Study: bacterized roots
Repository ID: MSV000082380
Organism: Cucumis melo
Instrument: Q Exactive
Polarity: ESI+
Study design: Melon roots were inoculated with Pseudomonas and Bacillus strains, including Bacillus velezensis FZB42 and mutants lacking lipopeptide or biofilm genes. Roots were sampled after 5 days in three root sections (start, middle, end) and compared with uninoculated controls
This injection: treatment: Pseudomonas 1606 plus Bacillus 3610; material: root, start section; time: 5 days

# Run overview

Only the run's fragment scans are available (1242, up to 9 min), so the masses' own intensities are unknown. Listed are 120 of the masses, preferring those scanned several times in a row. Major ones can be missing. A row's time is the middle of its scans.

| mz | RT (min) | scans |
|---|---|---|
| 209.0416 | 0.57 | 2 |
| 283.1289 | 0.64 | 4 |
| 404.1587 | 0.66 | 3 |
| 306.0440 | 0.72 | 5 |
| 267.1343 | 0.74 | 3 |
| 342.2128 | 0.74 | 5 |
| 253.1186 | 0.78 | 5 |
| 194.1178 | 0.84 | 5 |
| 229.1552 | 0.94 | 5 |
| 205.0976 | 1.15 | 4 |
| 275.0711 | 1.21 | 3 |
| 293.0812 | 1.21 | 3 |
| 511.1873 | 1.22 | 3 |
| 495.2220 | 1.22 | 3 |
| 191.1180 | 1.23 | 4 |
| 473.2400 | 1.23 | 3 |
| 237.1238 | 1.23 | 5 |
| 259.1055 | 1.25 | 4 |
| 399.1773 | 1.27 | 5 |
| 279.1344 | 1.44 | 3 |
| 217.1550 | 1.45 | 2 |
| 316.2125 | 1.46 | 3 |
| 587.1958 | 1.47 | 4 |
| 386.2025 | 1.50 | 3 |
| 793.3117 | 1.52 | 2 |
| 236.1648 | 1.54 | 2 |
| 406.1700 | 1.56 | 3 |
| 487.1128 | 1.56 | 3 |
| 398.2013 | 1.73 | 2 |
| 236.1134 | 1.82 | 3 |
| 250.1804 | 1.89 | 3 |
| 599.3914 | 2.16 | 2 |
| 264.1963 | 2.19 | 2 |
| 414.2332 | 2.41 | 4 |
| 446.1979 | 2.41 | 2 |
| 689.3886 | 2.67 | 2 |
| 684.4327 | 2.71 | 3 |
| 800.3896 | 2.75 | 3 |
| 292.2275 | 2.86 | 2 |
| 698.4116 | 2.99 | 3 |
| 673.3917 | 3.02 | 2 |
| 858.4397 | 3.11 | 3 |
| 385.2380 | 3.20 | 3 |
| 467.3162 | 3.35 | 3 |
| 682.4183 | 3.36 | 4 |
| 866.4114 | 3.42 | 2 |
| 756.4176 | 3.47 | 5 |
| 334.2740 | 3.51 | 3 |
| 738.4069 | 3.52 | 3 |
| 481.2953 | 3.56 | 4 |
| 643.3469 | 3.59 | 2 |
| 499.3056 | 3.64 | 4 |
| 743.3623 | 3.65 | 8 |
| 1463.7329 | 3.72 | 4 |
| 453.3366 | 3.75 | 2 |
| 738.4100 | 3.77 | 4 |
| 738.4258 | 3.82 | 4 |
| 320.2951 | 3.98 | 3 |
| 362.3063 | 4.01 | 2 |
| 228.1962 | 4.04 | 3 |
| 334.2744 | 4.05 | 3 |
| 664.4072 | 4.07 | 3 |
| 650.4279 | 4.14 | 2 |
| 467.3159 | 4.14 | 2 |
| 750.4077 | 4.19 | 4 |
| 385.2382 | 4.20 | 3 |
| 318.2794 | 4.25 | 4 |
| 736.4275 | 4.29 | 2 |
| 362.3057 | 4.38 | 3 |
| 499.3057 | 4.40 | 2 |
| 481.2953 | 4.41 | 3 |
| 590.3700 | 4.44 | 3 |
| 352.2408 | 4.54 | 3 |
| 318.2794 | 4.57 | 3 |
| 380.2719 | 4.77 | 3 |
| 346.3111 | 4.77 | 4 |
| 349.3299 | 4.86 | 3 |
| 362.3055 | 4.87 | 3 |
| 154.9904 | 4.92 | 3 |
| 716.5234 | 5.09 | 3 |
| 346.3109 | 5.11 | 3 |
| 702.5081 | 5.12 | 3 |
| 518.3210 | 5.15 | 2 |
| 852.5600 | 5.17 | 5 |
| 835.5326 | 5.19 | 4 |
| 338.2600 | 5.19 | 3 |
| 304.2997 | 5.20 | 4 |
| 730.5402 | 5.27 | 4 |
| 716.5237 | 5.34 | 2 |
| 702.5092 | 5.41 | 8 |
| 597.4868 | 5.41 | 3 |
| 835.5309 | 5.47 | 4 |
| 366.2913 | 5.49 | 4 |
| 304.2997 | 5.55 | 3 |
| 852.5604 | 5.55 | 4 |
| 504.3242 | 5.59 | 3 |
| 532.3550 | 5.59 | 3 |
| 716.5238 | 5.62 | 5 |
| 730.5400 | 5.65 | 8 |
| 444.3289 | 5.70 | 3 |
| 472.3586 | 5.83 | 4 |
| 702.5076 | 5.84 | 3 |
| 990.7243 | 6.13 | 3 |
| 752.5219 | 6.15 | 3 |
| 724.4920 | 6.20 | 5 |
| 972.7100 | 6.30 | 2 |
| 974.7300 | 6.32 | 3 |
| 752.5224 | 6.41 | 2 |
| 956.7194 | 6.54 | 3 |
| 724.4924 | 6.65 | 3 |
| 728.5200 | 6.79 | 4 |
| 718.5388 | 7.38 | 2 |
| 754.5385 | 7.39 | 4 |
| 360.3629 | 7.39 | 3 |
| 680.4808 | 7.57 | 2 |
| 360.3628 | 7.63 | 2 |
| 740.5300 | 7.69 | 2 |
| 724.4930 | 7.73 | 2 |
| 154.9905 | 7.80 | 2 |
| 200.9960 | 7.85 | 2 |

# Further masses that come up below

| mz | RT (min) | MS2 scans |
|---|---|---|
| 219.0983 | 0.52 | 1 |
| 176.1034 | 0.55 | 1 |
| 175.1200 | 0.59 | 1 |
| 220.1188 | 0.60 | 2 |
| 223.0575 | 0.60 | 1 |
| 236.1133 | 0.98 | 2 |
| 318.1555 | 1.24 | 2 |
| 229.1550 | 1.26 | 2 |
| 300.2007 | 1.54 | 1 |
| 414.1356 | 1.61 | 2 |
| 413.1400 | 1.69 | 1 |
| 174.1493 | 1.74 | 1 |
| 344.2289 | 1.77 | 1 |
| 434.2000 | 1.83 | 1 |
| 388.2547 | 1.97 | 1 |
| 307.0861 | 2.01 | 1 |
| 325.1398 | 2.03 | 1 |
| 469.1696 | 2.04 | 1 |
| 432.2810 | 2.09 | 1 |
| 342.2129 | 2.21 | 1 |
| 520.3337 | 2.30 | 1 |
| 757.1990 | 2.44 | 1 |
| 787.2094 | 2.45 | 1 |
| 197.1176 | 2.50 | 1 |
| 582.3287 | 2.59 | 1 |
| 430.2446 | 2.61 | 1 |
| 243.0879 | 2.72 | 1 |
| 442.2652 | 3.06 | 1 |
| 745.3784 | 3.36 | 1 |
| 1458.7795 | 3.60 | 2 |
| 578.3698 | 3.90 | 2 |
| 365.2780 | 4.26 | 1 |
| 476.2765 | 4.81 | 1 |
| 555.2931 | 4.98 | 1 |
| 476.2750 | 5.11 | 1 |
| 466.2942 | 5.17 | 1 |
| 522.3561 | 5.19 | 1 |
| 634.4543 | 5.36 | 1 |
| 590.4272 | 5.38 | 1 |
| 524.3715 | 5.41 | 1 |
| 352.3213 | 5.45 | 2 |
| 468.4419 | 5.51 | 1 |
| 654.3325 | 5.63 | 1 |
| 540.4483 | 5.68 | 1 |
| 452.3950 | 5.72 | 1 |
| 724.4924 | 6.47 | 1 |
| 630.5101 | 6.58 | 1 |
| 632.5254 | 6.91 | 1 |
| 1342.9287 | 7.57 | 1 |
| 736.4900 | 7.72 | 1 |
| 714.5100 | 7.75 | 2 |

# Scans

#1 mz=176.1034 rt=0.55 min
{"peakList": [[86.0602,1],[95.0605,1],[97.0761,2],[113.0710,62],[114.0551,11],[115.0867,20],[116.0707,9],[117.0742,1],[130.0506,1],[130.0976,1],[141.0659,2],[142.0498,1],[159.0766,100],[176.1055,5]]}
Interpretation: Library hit: Citrulline; C6H13N3O3; [M+H]+; N=C(O)NCCCC(N)C(=O)O. Class: Organic acids and derivatives > Carboxylic acids and derivatives.
Assigned peaks: m/z 86.0602 C4H8NO+ (loss of C2H6N2O2); m/z 97.0761 C5H9N2+ (loss of CH5NO3); m/z 113.0710 C5H9N2O+ (loss of CH5NO2); m/z 114.0551 C5H8NO2+ (loss of CH6N2O); m/z 115.0867 C5H11N2O+ (loss of CH3NO2); m/z 116.0707 C5H10NO2+ (loss of CH4N2O); m/z 141.0659 C6H9N2O2+ (loss of H2O + NH3); m/z 159.0766 C6H11N2O3+ (loss of NH3)

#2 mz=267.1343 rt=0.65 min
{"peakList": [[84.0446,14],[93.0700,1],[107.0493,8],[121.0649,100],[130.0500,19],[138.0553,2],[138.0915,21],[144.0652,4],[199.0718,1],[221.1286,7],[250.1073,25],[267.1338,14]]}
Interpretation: Likely gamma-glutamyltyramine, NC(CCC(=O)NCCc1ccc(O)cc1)C(=O)O (C13H18N2O4, [M+H]+). Confidence 0.72. Class: Carboxylic acids and derivatives.
Possible structures for C13H18N2O4 [M+H]+ (probability): gamma-glutamyltyramine, NC(CCC(=O)NCCc1ccc(O)cc1)C(=O)O: 0.72; NC(=O)CCC(NCCc1ccc(O)cc1)C(=O)O: 0.03; other: 0.25
Assigned peaks: m/z 84.0446 C4H6NO+ (loss of C9H13NO3); m/z 107.0493 C7H7O+ hydroxybenzyl; m/z 121.0649 C8H9O+ (loss of C5H10N2O3); m/z 130.0500 C5H8NO3+ (loss of C8H11NO); m/z 138.0915 C8H12NO+ (loss of C5H7NO3); m/z 221.1286 C12H17N2O2+ (loss of CH2O2); m/z 250.1073 C13H16NO4+ (loss of NH3); m/z 267.1338 C13H19N2O4+ precursor

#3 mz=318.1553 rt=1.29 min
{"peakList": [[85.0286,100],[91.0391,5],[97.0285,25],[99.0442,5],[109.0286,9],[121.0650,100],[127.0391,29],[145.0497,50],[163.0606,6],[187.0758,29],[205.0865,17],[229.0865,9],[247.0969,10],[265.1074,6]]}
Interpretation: Level 2: Salidroside | C14H20O7 | [M+NH4]+ | OCC1OC(OCCc2ccc(O)cc2)C(O)C(O)C1O The isomer 2-[4-(2-hydroxyethyl)phenoxy]-6-(hydroxymethyl)oxane-3,4,5-triol (OCCc1ccc(OC2OC(CO)C(O)C(O)C2O)cc1) fits about as well. Class: Organooxygen compounds.
Assigned peaks: m/z 85.0286 C4H5O2+; m/z 91.0391 C3H7O3+; m/z 97.0285 C5H5O2+; m/z 99.0442 C5H7O2+; m/z 109.0286 C6H5O2+; m/z 121.0650 C8H9O+ (loss of C6H15NO6); m/z 127.0391 C6H7O3+ (loss of C8H17NO4); m/z 145.0497 C6H9O4+ (loss of C8H15NO3); m/z 187.0758 C12H11O2+; m/z 205.0865 C12H13O3+; m/z 229.0865 C14H13O3+

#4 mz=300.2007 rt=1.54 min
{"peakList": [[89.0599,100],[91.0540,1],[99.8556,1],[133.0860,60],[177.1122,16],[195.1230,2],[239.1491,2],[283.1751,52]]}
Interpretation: [M+NH4]+ of C12H26O7: Hexaethylene glycol, OCCOCCOCCOCCOCCOCCO. Confidence 0.95. Class: Organooxygen compounds.
Possible structures for C12H26O7 [M+NH4]+ (probability): Hexaethylene glycol, OCCOCCOCCOCCOCCOCCO: 0.95; other: 0.05
Assigned peaks: m/z 89.0599 C4H9O2+; m/z 133.0860 C6H13O3+; m/z 283.1751 C12H27O7+ (loss of NH3)

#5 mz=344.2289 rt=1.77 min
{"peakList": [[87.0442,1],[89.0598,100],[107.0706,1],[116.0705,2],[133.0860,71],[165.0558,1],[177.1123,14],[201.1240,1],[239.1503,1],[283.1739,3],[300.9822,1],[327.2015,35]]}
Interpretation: [M+NH4]+ of C14H30O8: heptaethylene glycol, OCCOCCOCCOCCOCCOCCOCCO. Confidence 0.96. Class: Organooxygen compounds.
Possible structures for C14H30O8 [M+NH4]+ (probability): heptaethylene glycol, OCCOCCOCCOCCOCCOCCOCCO: 0.96; other: 0.04
Assigned peaks: m/z 89.0598 C4H9O2+; m/z 133.0860 C6H13O3+; m/z 177.1123 C8H17O4+; m/z 327.2015 C14H31O8+ (loss of NH3)

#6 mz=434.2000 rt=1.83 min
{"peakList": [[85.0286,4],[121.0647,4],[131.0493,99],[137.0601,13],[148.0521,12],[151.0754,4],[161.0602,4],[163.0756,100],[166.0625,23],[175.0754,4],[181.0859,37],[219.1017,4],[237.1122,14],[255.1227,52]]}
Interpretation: [M+NH4]+ of C19H28O10; a weak lead is COc1cc(C=CCO)ccc1OC(CO)COC1OC(CO)C(O)C(O)C1O or something close to it. Confidence 0.52.
Possible structures for C19H28O10 [M+NH4]+ (probability): COc1cc(C=CCO)ccc1OC(CO)COC1OC(CO)C(O)C(O)C1O: 0.28; COc1cc(C=CCOC(CO)COC2OC(CO)C(O)C(O)C2O)ccc1O: 0.13; other: 0.59
Assigned peaks: m/z 131.0493 C9H7O+; m/z 137.0601 C8H9O2+; m/z 148.0521 C9H8O2+•; m/z 151.0754 C9H11O2+; m/z 163.0756 C10H11O2+; m/z 166.0625 C9H10O3+•; m/z 181.0859 C10H13O3+; m/z 237.1122 C13H17O4+ (loss of C6H15NO6); m/z 255.1227 C13H19O5+ (loss of C6H13NO5)

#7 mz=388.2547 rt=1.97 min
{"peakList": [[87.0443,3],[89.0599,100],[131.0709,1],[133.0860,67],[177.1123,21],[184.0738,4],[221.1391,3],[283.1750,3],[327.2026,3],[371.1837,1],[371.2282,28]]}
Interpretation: [M+NH4]+ of C16H34O9: Octaethylene glycol, OCCOCCOCCOCCOCCOCCOCCOCCO. Confidence 0.91. Class: Organooxygen compounds.
Possible structures for C16H34O9 [M+NH4]+ (probability): Octaethylene glycol, OCCOCCOCCOCCOCCOCCOCCOCCO: 0.91; other: 0.09
Assigned peaks: m/z 89.0599 C4H9O2+; m/z 133.0860 C6H13O3+; m/z 177.1123 C8H17O4+; m/z 371.2282 C16H35O9+ (loss of NH3)

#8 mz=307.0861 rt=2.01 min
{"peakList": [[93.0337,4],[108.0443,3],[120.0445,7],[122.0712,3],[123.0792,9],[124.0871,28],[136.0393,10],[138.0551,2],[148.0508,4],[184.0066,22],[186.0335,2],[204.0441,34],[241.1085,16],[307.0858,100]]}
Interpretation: Likely Cc1cc(C)nc(NS(=O)(=O)c2ccc(NC=O)cc2)n1 (C13H14N4O3S, [M+H]+). Confidence 0.73. Class: Benzene and substituted derivatives.
Possible structures for C13H14N4O3S [M+H]+ (probability): Cc1cc(C)nc(NS(=O)(=O)c2ccc(NC=O)cc2)n1: 0.73; other: 0.27
Assigned peaks: m/z 93.0337 C6H5O+; m/z 108.0443 C6H6NO+ (loss of C7H9N3O2S); m/z 120.0445 C7H6NO+ (loss of C6H9N3O2S); m/z 122.0712 C6H8N3+ (loss of C7H7NO3S); m/z 123.0792 C6H9N3+•; m/z 124.0871 C6H10N3+ (loss of C7H5NO3S); m/z 136.0393 C7H6NO2+ (loss of C6H9N3OS); m/z 138.0551 C7H8NO2+ (loss of C6H7N3OS); m/z 148.0508 C7H6N3O+ (loss of C6H9NO2S); m/z 184.0066 C7H6NO3S+ (loss of C6H9N3); m/z 186.0335 C6H8N3O2S+ (loss of C7H7NO); m/z 204.0441 C6H10N3O3S+ (loss of C7H5N); m/z 241.1085 C13H13N4O+ (loss of H2O2S); m/z 307.0858 C13H15N4O3S+ precursor

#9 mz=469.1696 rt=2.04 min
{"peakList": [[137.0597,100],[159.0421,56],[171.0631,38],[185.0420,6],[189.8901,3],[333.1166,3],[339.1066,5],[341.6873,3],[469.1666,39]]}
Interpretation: Likely CCC(C)(O)C(O)C(=O)OCc1ccc(OC2OC(CO)C(O)C(O)C2O)c(OC)c1 or a close isomer (C20H30O11, [M+Na]+). Confidence 0.75. Class: Organooxygen compounds.
Possible structures for C20H30O11 [M+Na]+ (probability): CCC(C)(O)C(O)C(=O)OCc1ccc(OC2OC(CO)C(O)C(O)C2O)c(OC)c1: 0.23; other: 0.77
Assigned peaks: m/z 137.0597 C8H9O2+; m/z 159.0421 C8H8NaO2+; m/z 171.0631 C6H12NaO4+; m/z 185.0420 C6H10NaO5+; m/z 469.1666 C20H30NaO11+ precursor

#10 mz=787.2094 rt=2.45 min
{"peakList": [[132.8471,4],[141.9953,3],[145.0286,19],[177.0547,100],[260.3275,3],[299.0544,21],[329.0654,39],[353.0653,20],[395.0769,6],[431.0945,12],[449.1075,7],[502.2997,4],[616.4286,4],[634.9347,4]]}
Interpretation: COc1cc(C=CC(=O)OCC2OC(OC3C(c4c(O)cc5oc(-c6ccc(O)c(O)c6)cc(=O)c5c4O)OC(CO)C(O)C3O)C(O)C(O)C2O)ccc1O or a close isomer (C37H38O19, [M+H]+). Confidence 0.96. Class: Flavonoids.
Possible structures for C37H38O19 [M+H]+ (probability): COc1cc(C=CC(=O)OCC2OC(OC3C(c4c(O)cc5oc(-c6ccc(O)c(O)c6)cc(=O)c5c4O)OC(CO)C(O)C3O)C(O)C(O)C2O)ccc1O: 0.19; 7-O-(6-feruoylglucosyl)isoorientin, COc1cc(C=CC(=O)OCC2OC(Oc3cc4oc(-c5ccc(O)c(O)c5)cc(=O)c4c(O)c3C3OC(CO)C(O)C(O)C3O)C(O)C(O)C2O)ccc1O: 0.08; other: 0.73
Assigned peaks: m/z 145.0286 C9H5O2+; m/z 177.0547 C10H9O3+; m/z 299.0544 C16H11O6+; m/z 329.0654 C17H13O7+; m/z 353.0653 C19H13O7+; m/z 395.0769 C21H15O8+; m/z 449.1075 C21H21O11+

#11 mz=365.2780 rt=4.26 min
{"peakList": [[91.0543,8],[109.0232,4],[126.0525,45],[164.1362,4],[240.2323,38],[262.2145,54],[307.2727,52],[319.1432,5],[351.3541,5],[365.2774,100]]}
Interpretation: Lauramidopropyl betaine, CCCCCCCCCCCC(=O)NCCC[N+](C)(C)CC(=O)[O-] or a close isomer (C19H38N2O3, [M+Na]+). Confidence 0.93. Class: Carboxylic acids and derivatives.
Assigned peaks: m/z 91.0543 C7H7+; m/z 126.0525 C4H9NNaO2+; m/z 240.2323 C15H30NO+ (loss of C4H8NNaO2); m/z 262.2145 C15H29NNaO+ (loss of C4H9NO2); m/z 307.2727 C17H36N2NaO+ (loss of C2H2O2); m/z 365.2774 C19H38N2NaO3+ precursor

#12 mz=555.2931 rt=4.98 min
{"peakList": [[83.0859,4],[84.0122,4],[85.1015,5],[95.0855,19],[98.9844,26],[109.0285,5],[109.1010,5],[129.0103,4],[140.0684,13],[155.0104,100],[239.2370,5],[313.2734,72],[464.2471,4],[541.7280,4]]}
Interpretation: Likely the lipid LPI 16:0 (C25H49O12P, [M+H-H2O]+). Confidence 0.80.
Assigned peaks: m/z 85.1015 C6H13+; m/z 95.0855 C7H11+; m/z 98.9844 H4O4P+; m/z 109.0285 C6H5O2+; m/z 109.1010 C8H13+; m/z 155.0104 C3H8O5P+; m/z 239.2370 C16H31O+; m/z 313.2734 C19H37O3+

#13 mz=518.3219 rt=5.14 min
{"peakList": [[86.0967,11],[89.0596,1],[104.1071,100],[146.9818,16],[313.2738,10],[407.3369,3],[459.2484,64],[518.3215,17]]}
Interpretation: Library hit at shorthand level: LPC 16:0 | C24H50NO7P | [M+Na]+. (lysophosphatidylcholine).
Assigned peaks: m/z 86.0967 C5H12N+; m/z 104.1071 C5H14NO+; m/z 146.9818 C2H5NaO4P+; m/z 313.2738 C19H37O3+; m/z 459.2484 C21H41NaO7P+ (loss of C3H9N); m/z 518.3215 C24H50NNaO7P+ precursor

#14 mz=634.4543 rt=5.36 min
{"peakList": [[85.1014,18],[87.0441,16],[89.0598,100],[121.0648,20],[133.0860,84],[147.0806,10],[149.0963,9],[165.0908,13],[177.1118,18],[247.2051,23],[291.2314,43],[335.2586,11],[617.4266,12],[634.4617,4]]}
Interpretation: Nonoxynol-9, C33H60O10, [M+NH4]+, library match (level 2). SMILES C(COCCOCCOCCOCCOc1ccc(CCCCCCCCC)cc1)OCCOCCOCCOCCO. (Benzenoids / Phenol ethers).
Assigned peaks: m/z 85.1014 C6H13+; m/z 87.0441 C4H7O2+; m/z 89.0598 C4H9O2+; m/z 121.0648 C8H9O+; m/z 133.0860 C6H13O3+; m/z 147.0806 C10H11O+; m/z 149.0963 C10H13O+; m/z 165.0908 C10H13O2+; m/z 177.1118 C8H17O4+; m/z 247.2051 C17H27O+; m/z 291.2314 C19H31O2+; m/z 335.2586 C21H35O3+; m/z 617.4266 C33H61O10+ (loss of NH3)

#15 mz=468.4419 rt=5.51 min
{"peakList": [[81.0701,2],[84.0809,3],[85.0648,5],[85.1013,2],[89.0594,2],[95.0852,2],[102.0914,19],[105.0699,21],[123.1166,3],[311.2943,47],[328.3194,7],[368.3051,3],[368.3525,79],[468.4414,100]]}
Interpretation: [M+H]+ of C29H57NO3; a weak lead is CCCCCCCCCCCCCCCCCC(=O)OCCN1C(C)(C)CC(O)CC1(C)C or something close to it. Confidence 0.70. Class: Fatty Acyls.
Assigned peaks: m/z 85.0648 C5H9O+; m/z 102.0914 C5H12NO+; m/z 105.0699 C8H9+; m/z 311.2943 C20H39O2+ (loss of C9H19NO); m/z 368.3525 C23H46NO2+ (loss of C6H12O); m/z 468.4414 C29H58NO3+ precursor

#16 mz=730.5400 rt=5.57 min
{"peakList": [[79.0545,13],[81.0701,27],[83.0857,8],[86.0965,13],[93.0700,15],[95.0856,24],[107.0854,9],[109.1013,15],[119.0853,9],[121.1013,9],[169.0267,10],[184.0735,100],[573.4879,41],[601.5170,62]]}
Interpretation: Fragments are those of a phosphatidylcholine. Mass fits PC 32:2, C40H76NO8P, as [M+H]+.
Assigned peaks: m/z 79.0545 C6H7+; m/z 81.0701 C6H9+; m/z 83.0857 C6H11+; m/z 86.0965 C5H12N+; m/z 93.0700 C7H9+; m/z 95.0856 C7H11+; m/z 107.0854 C8H11+; m/z 109.1013 C8H13+; m/z 119.0853 C9H11+; m/z 169.0267 C4H10O5P+; m/z 184.0735 C5H15NO4P+; m/z 573.4879 C37H65O4+; m/z 601.5170 C39H69O4+

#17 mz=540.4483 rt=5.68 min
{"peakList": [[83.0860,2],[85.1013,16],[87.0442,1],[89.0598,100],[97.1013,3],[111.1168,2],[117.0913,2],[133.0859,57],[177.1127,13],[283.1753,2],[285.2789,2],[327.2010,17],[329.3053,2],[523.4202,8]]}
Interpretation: [M+NH4]+ of C28H58O8; a weak lead is CCCCCCCCCCCCCCOCCOCCOCCOCCOCCOCCOCCO or something close to it. Confidence 0.59. Class: Organooxygen compounds.
Assigned peaks: m/z 85.1013 C6H13+; m/z 327.2010 C14H31O8+; m/z 523.4202 C28H59O8+ (loss of NH3)

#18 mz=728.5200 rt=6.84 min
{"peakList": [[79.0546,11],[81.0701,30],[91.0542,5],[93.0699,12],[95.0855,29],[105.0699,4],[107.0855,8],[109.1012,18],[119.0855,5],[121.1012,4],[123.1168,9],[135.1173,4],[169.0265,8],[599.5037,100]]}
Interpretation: Likely CCCCCC=CCC=CCCCCCCCC(=O)OCC(COP(=O)(O)OC)OC(=O)CCCCCCCC=CCC=CCCCCC or a close isomer (C40H71O8P, [M+NH4]+). Confidence 0.74. Class: Glycerophospholipids.
Assigned peaks: m/z 79.0546 C6H7+; m/z 81.0701 C6H9+; m/z 91.0542 C7H7+; m/z 93.0699 C7H9+; m/z 95.0855 C7H11+; m/z 105.0699 C8H9+; m/z 107.0855 C8H11+; m/z 109.1012 C8H13+; m/z 119.0855 C9H11+; m/z 123.1168 C9H15+; m/z 135.1173 C10H15+; m/z 169.0265 C4H10O5P+; m/z 599.5037 C39H67O4+

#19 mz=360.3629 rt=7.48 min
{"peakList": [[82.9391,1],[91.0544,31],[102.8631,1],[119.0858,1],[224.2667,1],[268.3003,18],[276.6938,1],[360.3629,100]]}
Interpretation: Cetalkonium, CCCCCCCCCCCCCCCC[N+](C)(C)Cc1ccccc1 or a close isomer (C25H46N, [M]+). Confidence 0.97. Class: Benzene and substituted derivatives.
Assigned peaks: m/z 91.0544 C7H7+; m/z 119.0858 C9H11+; m/z 268.3003 C18H38N+ (loss of C7H8); m/z 360.3629 C25H46N+ precursor

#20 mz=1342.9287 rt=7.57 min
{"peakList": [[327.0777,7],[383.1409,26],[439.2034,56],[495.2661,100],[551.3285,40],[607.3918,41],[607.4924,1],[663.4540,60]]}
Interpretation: [2M+NH4]+ of C42H63O4P; best candidate, uncertain: Tris(2,4-di-tert-butylphenyl)phosphate, CC(C)(C)c1ccc(OP(=O)(Oc2ccc(C(C)(C)C)cc2C(C)(C)C)Oc2ccc(C(C)(C)C)cc2C(C)(C)C)c(C(C)(C)C)c1. Another ion of the same compound would help confirm this. Confidence 0.63.
Assigned peaks: m/z 327.0777 C18H16O4P+; m/z 383.1409 C22H24O4P+; m/z 439.2034 C26H32O4P+; m/z 495.2661 C30H40O4P+

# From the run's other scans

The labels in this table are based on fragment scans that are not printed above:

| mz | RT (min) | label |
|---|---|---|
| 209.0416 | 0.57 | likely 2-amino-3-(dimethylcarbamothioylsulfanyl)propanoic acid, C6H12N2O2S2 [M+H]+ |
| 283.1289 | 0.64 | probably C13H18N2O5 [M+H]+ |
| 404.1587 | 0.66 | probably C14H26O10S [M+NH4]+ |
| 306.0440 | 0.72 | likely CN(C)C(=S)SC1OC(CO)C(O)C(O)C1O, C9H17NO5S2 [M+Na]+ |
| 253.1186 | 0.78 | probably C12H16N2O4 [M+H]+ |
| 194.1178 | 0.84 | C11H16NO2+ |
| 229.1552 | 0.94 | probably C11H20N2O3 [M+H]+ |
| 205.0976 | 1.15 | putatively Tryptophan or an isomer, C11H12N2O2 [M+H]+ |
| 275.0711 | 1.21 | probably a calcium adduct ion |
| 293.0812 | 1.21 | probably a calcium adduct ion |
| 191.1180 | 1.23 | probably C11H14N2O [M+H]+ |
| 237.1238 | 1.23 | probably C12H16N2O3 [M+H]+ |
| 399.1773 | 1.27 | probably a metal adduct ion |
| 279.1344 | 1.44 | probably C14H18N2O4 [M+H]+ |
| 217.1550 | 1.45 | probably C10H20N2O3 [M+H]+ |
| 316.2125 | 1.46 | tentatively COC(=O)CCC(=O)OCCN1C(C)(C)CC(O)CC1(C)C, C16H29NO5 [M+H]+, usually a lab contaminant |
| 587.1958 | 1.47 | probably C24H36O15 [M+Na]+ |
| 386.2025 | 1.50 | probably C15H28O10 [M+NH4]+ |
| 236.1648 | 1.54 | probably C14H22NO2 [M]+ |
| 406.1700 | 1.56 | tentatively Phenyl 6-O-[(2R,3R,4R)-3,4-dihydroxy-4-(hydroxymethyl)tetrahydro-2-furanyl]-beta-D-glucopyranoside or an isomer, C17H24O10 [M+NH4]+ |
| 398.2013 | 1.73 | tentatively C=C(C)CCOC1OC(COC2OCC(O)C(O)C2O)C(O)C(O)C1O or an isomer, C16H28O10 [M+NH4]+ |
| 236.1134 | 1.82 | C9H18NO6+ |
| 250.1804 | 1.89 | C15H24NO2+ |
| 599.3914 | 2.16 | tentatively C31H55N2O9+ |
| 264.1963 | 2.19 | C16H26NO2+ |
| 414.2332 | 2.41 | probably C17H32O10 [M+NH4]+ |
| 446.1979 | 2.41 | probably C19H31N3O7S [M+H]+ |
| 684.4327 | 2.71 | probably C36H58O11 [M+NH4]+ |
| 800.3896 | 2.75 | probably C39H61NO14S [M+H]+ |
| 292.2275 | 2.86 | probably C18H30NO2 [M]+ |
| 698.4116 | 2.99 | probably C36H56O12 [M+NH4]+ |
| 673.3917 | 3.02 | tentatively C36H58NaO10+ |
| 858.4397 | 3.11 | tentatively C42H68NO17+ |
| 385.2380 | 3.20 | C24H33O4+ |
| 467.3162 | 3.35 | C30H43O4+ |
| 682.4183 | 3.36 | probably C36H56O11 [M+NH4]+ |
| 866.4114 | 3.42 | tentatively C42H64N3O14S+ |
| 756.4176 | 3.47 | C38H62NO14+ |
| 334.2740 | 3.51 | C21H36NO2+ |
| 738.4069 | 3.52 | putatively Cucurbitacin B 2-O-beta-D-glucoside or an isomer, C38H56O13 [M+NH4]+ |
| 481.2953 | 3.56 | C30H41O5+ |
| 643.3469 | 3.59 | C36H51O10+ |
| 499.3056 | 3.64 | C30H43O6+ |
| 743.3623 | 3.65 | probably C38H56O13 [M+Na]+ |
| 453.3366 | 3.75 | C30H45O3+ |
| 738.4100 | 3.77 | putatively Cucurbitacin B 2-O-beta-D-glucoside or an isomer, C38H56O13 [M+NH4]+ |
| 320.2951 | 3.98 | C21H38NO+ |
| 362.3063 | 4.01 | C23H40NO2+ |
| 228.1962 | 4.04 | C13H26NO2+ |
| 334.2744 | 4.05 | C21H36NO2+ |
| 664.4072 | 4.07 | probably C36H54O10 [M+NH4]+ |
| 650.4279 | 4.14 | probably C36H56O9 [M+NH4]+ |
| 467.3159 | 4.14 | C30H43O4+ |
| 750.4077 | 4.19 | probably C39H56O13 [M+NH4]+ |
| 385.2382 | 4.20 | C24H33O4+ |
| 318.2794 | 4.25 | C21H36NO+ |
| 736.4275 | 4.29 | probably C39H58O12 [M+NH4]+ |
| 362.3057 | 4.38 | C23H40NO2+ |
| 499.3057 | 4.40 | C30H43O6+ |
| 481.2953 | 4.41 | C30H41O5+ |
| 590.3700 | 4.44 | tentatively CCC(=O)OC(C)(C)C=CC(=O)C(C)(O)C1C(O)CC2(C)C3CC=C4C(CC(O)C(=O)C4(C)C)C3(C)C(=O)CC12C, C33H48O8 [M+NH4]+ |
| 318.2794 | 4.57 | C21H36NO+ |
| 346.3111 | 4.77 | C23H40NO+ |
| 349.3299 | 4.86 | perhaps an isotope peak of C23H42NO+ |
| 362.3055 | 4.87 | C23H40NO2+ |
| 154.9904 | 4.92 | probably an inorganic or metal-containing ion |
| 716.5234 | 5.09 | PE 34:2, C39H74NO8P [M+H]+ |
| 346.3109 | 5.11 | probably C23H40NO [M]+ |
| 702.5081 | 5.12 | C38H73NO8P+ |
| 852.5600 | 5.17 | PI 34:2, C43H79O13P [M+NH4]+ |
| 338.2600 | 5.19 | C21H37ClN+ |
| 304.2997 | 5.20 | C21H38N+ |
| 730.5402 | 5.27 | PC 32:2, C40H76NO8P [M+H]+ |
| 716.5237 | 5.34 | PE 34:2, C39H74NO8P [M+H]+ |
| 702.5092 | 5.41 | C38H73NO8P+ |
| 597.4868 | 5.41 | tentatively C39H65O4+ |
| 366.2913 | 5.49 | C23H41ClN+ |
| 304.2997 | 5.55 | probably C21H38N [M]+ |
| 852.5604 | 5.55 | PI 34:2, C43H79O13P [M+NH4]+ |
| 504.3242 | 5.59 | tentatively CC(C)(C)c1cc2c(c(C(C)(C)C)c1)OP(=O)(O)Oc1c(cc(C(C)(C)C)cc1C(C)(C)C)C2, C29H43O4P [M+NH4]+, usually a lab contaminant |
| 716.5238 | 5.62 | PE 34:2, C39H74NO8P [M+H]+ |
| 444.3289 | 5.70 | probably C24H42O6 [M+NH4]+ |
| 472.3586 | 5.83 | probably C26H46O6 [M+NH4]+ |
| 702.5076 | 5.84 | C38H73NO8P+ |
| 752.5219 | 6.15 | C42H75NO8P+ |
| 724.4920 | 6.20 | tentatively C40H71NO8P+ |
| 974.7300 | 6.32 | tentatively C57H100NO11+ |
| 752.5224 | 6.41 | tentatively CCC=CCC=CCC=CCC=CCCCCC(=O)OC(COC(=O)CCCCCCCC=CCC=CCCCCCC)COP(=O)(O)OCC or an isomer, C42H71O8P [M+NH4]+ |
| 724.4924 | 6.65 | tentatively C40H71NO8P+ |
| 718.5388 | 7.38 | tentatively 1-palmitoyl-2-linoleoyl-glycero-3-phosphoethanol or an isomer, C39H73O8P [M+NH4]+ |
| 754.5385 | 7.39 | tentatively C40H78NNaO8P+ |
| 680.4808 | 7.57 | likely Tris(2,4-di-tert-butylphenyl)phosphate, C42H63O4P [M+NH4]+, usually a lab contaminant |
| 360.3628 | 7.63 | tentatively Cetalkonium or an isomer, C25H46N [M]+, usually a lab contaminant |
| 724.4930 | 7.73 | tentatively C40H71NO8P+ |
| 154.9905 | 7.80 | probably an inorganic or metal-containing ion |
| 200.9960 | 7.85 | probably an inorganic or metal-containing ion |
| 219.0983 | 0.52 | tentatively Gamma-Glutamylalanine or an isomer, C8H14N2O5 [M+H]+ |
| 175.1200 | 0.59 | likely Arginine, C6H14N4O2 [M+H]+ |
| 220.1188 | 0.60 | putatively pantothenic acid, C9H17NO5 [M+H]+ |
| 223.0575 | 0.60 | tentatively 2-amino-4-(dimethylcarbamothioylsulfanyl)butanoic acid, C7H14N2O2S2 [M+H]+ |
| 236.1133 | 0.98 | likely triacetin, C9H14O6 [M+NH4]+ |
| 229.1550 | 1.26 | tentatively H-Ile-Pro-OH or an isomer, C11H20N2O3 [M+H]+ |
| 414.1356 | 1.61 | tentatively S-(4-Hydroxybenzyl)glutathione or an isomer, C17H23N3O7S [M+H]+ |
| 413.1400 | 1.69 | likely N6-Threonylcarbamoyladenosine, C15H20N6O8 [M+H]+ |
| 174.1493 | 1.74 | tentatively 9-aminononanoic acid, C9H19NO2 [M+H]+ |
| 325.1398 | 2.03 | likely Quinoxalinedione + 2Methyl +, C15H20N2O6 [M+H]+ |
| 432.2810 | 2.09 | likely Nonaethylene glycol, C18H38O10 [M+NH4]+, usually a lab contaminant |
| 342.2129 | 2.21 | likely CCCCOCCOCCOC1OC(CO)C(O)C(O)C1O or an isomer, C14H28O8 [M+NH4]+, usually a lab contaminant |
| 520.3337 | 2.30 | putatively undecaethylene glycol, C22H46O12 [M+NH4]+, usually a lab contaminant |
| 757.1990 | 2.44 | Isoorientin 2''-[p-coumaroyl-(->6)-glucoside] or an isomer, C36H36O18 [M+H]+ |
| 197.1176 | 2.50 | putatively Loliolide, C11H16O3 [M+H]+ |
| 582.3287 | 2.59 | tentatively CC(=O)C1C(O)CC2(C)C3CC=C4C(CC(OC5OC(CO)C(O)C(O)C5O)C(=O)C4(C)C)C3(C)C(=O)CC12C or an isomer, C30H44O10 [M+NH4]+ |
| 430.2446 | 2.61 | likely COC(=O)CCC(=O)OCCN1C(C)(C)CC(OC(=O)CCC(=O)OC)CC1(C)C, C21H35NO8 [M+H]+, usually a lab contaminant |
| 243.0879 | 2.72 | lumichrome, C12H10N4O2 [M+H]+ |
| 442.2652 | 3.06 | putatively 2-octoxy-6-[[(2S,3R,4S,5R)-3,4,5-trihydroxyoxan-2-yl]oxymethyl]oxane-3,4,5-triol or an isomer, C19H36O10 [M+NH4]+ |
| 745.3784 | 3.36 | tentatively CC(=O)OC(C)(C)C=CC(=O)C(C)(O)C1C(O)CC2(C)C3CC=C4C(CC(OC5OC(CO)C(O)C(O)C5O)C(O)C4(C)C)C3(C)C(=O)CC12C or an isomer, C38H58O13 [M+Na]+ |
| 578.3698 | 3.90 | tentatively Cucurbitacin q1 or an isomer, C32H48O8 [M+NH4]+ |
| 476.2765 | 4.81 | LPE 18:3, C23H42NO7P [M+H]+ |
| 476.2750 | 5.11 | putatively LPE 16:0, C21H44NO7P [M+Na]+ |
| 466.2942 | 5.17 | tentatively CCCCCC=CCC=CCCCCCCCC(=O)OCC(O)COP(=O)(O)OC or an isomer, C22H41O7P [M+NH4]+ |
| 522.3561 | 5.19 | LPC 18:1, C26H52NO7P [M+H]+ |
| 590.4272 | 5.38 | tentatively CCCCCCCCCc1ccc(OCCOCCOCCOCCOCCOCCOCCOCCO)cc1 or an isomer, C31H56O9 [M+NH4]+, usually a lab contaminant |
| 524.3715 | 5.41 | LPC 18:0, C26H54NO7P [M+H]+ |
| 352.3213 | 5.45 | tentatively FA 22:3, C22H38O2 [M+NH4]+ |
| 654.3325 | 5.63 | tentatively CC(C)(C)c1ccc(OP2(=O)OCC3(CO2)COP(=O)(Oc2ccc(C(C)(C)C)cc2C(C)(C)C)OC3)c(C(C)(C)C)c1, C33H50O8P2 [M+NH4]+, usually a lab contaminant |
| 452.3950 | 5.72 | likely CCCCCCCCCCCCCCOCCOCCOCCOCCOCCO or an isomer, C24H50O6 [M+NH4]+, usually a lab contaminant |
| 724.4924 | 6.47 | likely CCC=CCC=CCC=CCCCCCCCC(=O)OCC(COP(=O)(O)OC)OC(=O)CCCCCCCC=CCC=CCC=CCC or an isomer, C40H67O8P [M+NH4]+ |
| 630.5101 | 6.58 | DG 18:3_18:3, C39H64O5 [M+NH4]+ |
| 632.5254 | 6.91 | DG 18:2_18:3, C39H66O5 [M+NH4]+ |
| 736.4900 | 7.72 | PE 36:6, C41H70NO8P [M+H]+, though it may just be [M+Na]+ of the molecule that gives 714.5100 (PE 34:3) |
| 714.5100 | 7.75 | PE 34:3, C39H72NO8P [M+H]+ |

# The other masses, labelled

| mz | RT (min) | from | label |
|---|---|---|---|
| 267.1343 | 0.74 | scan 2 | likely gamma-glutamyltyramine, C13H18N2O4 [M+H]+ |
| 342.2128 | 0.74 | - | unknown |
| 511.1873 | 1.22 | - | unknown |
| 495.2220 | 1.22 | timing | probably [2M+Na]+ of the molecule that gives 237.1238 (C12H16N2O3) |
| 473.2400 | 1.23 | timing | probably [2M+H]+ of the molecule that gives 237.1238 (C12H16N2O3) |
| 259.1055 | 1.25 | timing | probably [M+Na]+ of the molecule that gives 237.1238 (C12H16N2O3) |
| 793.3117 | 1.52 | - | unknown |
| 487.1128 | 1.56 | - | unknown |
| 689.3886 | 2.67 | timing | probably [M+Na]+ of the molecule that gives 684.4327 (C36H58O11) |
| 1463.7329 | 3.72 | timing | probably [2M+Na]+ of the molecule that gives 743.3623 (C38H56O13) |
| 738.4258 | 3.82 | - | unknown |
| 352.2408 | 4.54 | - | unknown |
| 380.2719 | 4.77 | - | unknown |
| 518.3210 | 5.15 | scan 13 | putatively LPC 16:0, C24H50NO7P [M+Na]+ |
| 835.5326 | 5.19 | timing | probably [M+H]+ of the molecule that gives 852.5600 (PI 34:2) |
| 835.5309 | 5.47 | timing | probably [M+H]+ of the molecule that gives 852.5604 (PI 34:2) |
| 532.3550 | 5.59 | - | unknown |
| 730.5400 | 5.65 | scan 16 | PC 32:2, C40H76NO8P [M+H]+ |
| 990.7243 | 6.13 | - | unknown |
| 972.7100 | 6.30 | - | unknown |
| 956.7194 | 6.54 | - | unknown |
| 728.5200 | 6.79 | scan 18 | likely CCCCCC=CCC=CCCCCCCCC(=O)OCC(COP(=O)(O)OC)OC(=O)CCCCCCCC=CCC=CCCCCC or an isomer, C40H71O8P [M+NH4]+ |
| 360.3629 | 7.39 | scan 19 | Cetalkonium or an isomer, C25H46N [M]+, usually a lab contaminant |
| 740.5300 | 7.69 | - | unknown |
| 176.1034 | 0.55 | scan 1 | putatively Citrulline, C6H13N3O3 [M+H]+ |
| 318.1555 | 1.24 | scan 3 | putatively Salidroside or an isomer, C14H20O7 [M+NH4]+ |
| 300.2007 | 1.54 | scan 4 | Hexaethylene glycol, C12H26O7 [M+NH4]+, usually a lab contaminant |
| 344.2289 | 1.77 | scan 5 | heptaethylene glycol, C14H30O8 [M+NH4]+, usually a lab contaminant |
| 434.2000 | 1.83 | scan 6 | tentatively COc1cc(C=CCO)ccc1OC(CO)COC1OC(CO)C(O)C(O)C1O or an isomer, C19H28O10 [M+NH4]+ |
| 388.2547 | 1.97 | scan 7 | Octaethylene glycol, C16H34O9 [M+NH4]+, usually a lab contaminant |
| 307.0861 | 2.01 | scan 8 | likely Cc1cc(C)nc(NS(=O)(=O)c2ccc(NC=O)cc2)n1, C13H14N4O3S [M+H]+ |
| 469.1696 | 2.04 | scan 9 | likely CCC(C)(O)C(O)C(=O)OCc1ccc(OC2OC(CO)C(O)C(O)C2O)c(OC)c1 or an isomer, C20H30O11 [M+Na]+ |
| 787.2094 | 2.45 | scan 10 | COc1cc(C=CC(=O)OCC2OC(OC3C(c4c(O)cc5oc(-c6ccc(O)c(O)c6)cc(=O)c5c4O)OC(CO)C(O)C3O)C(O)C(O)C2O)ccc1O or an isomer, C37H38O19 [M+H]+ |
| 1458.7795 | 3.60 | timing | probably [2M+NH4]+ of the molecule that gives 738.4069 (putatively Cucurbitacin B 2-O-beta-D-glucoside or an isomer) |
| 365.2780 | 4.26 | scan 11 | Lauramidopropyl betaine or an isomer, C19H38N2O3 [M+Na]+, usually a lab contaminant |
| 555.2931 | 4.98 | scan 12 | likely LPI 16:0, C25H49O12P [M+H-H2O]+ |
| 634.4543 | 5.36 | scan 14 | putatively Nonoxynol-9, C33H60O10 [M+NH4]+, usually a lab contaminant |
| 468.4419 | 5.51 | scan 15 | tentatively CCCCCCCCCCCCCCCCCC(=O)OCCN1C(C)(C)CC(O)CC1(C)C or an isomer, C29H57NO3 [M+H]+, usually a lab contaminant |
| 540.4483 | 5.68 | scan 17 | tentatively CCCCCCCCCCCCCCOCCOCCOCCOCCOCCOCCOCCO or an isomer, C28H58O8 [M+NH4]+, usually a lab contaminant |
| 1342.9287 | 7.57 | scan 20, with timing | probably [2M+NH4]+ of the molecule that gives 680.4808 (likely Tris(2,4-di-tert-butylphenyl)phosphate), usually a lab contaminant |

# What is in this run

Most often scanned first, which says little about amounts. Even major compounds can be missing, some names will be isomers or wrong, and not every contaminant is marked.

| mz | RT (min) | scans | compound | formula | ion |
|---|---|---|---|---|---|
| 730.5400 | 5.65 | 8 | PC 32:2 | C40H76NO8P | [M+H]+ |
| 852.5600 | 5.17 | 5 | PI 34:2 | C43H79O13P | [M+NH4]+ |
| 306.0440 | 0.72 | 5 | likely CN(C)C(=S)SC1OC(CO)C(O)C(O)C1O | C9H17NO5S2 | [M+Na]+ |
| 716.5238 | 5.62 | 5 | PE 34:2 | C39H74NO8P | [M+H]+ |
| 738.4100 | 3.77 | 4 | putatively Cucurbitacin B 2-O-beta-D-glucoside or an isomer | C38H56O13 | [M+NH4]+ |
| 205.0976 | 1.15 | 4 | putatively Tryptophan or an isomer | C11H12N2O2 | [M+H]+ |
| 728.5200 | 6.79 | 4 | likely CCCCCC=CCC=CCCCCCCCC(=O)OCC(COP(=O)(O)OC)OC(=O)CCCCCCCC=CCC=CCCCCC or an isomer | C40H71O8P | [M+NH4]+ |
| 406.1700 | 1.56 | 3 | tentatively Phenyl 6-O-[(2R,3R,4R)-3,4-dihydroxy-4-(hydroxymethyl)tetrahydro-2-furanyl]-beta-D-glucopyranoside or an isomer | C17H24O10 | [M+NH4]+ |
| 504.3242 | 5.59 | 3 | tentatively CC(C)(C)c1cc2c(c(C(C)(C)C)c1)OP(=O)(O)Oc1c(cc(C(C)(C)C)cc1C(C)(C)C)C2, usually a lab contaminant | C29H43O4P | [M+NH4]+ |
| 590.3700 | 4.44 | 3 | tentatively CCC(=O)OC(C)(C)C=CC(=O)C(C)(O)C1C(O)CC2(C)C3CC=C4C(CC(O)C(=O)C4(C)C)C3(C)C(=O)CC12C | C33H48O8 | [M+NH4]+ |
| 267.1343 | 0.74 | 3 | likely gamma-glutamyltyramine | C13H18N2O4 | [M+H]+ |
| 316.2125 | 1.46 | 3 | tentatively COC(=O)CCC(=O)OCCN1C(C)(C)CC(O)CC1(C)C, usually a lab contaminant | C16H29NO5 | [M+H]+ |
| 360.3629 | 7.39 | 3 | Cetalkonium or an isomer, usually a lab contaminant | C25H46N | [M]+ |
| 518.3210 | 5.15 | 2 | putatively LPC 16:0 | C24H50NO7P | [M+Na]+ |
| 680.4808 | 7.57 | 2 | likely Tris(2,4-di-tert-butylphenyl)phosphate, usually a lab contaminant | C42H63O4P | [M+NH4]+ |
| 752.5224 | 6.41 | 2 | tentatively CCC=CCC=CCC=CCC=CCCCCC(=O)OC(COC(=O)CCCCCCCC=CCC=CCCCCCC)COP(=O)(O)OCC or an isomer | C42H71O8P | [M+NH4]+ |
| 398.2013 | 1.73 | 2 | tentatively C=C(C)CCOC1OC(COC2OCC(O)C(O)C2O)C(O)C(O)C1O or an isomer | C16H28O10 | [M+NH4]+ |
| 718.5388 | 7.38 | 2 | tentatively 1-palmitoyl-2-linoleoyl-glycero-3-phosphoethanol or an isomer | C39H73O8P | [M+NH4]+ |
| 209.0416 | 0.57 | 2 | likely 2-amino-3-(dimethylcarbamothioylsulfanyl)propanoic acid | C6H12N2O2S2 | [M+H]+ |
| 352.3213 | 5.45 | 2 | tentatively FA 22:3 | C22H38O2 | [M+NH4]+ |
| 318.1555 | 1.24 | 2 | putatively Salidroside or an isomer | C14H20O7 | [M+NH4]+ |
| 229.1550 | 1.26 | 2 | tentatively H-Ile-Pro-OH or an isomer | C11H20N2O3 | [M+H]+ |
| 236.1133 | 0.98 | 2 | likely triacetin | C9H14O6 | [M+NH4]+ |
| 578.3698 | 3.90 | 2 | tentatively Cucurbitacin q1 or an isomer | C32H48O8 | [M+NH4]+ |
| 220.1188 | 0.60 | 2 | putatively pantothenic acid | C9H17NO5 | [M+H]+ |
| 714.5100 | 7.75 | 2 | PE 34:3 | C39H72NO8P | [M+H]+ |
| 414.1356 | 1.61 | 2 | tentatively S-(4-Hydroxybenzyl)glutathione or an isomer | C17H23N3O7S | [M+H]+ |
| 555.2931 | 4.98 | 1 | likely LPI 16:0 | C25H49O12P | [M+H-H2O]+ |
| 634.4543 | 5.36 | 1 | putatively Nonoxynol-9, usually a lab contaminant | C33H60O10 | [M+NH4]+ |
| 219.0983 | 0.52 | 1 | tentatively Gamma-Glutamylalanine or an isomer | C8H14N2O5 | [M+H]+ |
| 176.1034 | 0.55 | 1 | putatively Citrulline | C6H13N3O3 | [M+H]+ |
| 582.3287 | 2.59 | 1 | tentatively CC(=O)C1C(O)CC2(C)C3CC=C4C(CC(OC5OC(CO)C(O)C(O)C5O)C(=O)C4(C)C)C3(C)C(=O)CC12C or an isomer | C30H44O10 | [M+NH4]+ |
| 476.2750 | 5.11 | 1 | putatively LPE 16:0 | C21H44NO7P | [M+Na]+ |
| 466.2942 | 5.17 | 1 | tentatively CCCCCC=CCC=CCCCCCCCC(=O)OCC(O)COP(=O)(O)OC or an isomer | C22H41O7P | [M+NH4]+ |
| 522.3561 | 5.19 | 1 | LPC 18:1 | C26H52NO7P | [M+H]+ |
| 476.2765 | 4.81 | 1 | LPE 18:3 | C23H42NO7P | [M+H]+ |
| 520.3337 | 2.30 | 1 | putatively undecaethylene glycol, usually a lab contaminant | C22H46O12 | [M+NH4]+ |
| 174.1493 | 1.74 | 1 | tentatively 9-aminononanoic acid | C9H19NO2 | [M+H]+ |
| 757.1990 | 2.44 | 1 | Isoorientin 2''-[p-coumaroyl-(->6)-glucoside] or an isomer | C36H36O18 | [M+H]+ |
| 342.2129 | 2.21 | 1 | likely CCCCOCCOCCOC1OC(CO)C(O)C(O)C1O or an isomer, usually a lab contaminant | C14H28O8 | [M+NH4]+ |
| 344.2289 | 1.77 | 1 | heptaethylene glycol, usually a lab contaminant | C14H30O8 | [M+NH4]+ |
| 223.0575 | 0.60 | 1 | tentatively 2-amino-4-(dimethylcarbamothioylsulfanyl)butanoic acid | C7H14N2O2S2 | [M+H]+ |
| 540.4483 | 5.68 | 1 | tentatively CCCCCCCCCCCCCCOCCOCCOCCOCCOCCOCCOCCO or an isomer, usually a lab contaminant | C28H58O8 | [M+NH4]+ |
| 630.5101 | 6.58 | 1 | DG 18:3_18:3 | C39H64O5 | [M+NH4]+ |
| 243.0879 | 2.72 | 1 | lumichrome | C12H10N4O2 | [M+H]+ |
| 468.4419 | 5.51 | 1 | tentatively CCCCCCCCCCCCCCCCCC(=O)OCCN1C(C)(C)CC(O)CC1(C)C or an isomer, usually a lab contaminant | C29H57NO3 | [M+H]+ |
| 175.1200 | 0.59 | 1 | likely Arginine | C6H14N4O2 | [M+H]+ |
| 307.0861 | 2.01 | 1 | likely Cc1cc(C)nc(NS(=O)(=O)c2ccc(NC=O)cc2)n1 | C13H14N4O3S | [M+H]+ |
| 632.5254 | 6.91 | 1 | DG 18:2_18:3 | C39H66O5 | [M+NH4]+ |
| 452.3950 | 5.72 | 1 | likely CCCCCCCCCCCCCCOCCOCCOCCOCCOCCO or an isomer, usually a lab contaminant | C24H50O6 | [M+NH4]+ |
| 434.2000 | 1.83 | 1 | tentatively COc1cc(C=CCO)ccc1OC(CO)COC1OC(CO)C(O)C(O)C1O or an isomer | C19H28O10 | [M+NH4]+ |
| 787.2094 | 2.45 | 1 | COc1cc(C=CC(=O)OCC2OC(OC3C(c4c(O)cc5oc(-c6ccc(O)c(O)c6)cc(=O)c5c4O)OC(CO)C(O)C3O)C(O)C(O)C2O)ccc1O or an isomer | C37H38O19 | [M+H]+ |
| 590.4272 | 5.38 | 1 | tentatively CCCCCCCCCc1ccc(OCCOCCOCCOCCOCCOCCOCCOCCO)cc1 or an isomer, usually a lab contaminant | C31H56O9 | [M+NH4]+ |
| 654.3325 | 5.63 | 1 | tentatively CC(C)(C)c1ccc(OP2(=O)OCC3(CO2)COP(=O)(Oc2ccc(C(C)(C)C)cc2C(C)(C)C)OC3)c(C(C)(C)C)c1, usually a lab contaminant | C33H50O8P2 | [M+NH4]+ |
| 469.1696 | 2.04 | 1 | likely CCC(C)(O)C(O)C(=O)OCc1ccc(OC2OC(CO)C(O)C(O)C2O)c(OC)c1 or an isomer | C20H30O11 | [M+Na]+ |
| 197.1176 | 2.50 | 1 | putatively Loliolide | C11H16O3 | [M+H]+ |
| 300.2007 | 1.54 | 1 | Hexaethylene glycol, usually a lab contaminant | C12H26O7 | [M+NH4]+ |
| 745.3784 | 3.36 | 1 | tentatively CC(=O)OC(C)(C)C=CC(=O)C(C)(O)C1C(O)CC2(C)C3CC=C4C(CC(OC5OC(CO)C(O)C(O)C5O)C(O)C4(C)C)C3(C)C(=O)CC12C or an isomer | C38H58O13 | [M+Na]+ |
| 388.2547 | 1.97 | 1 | Octaethylene glycol, usually a lab contaminant | C16H34O9 | [M+NH4]+ |
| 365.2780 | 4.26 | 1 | Lauramidopropyl betaine or an isomer, usually a lab contaminant | C19H38N2O3 | [M+Na]+ |
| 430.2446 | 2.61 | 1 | likely COC(=O)CCC(=O)OCCN1C(C)(C)CC(OC(=O)CCC(=O)OC)CC1(C)C, usually a lab contaminant | C21H35NO8 | [M+H]+ |
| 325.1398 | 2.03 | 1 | likely Quinoxalinedione + 2Methyl + | C15H20N2O6 | [M+H]+ |
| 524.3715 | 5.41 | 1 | LPC 18:0 | C26H54NO7P | [M+H]+ |
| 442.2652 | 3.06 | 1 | putatively 2-octoxy-6-[[(2S,3R,4S,5R)-3,4,5-trihydroxyoxan-2-yl]oxymethyl]oxane-3,4,5-triol or an isomer | C19H36O10 | [M+NH4]+ |
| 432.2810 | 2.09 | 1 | likely Nonaethylene glycol, usually a lab contaminant | C18H38O10 | [M+NH4]+ |
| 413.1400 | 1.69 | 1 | likely N6-Threonylcarbamoyladenosine | C15H20N6O8 | [M+H]+ |
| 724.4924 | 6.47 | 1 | likely CCC=CCC=CCC=CCCCCCCCC(=O)OCC(COP(=O)(O)OC)OC(=O)CCCCCCCC=CCC=CCC=CCC or an isomer | C40H67O8P | [M+NH4]+ |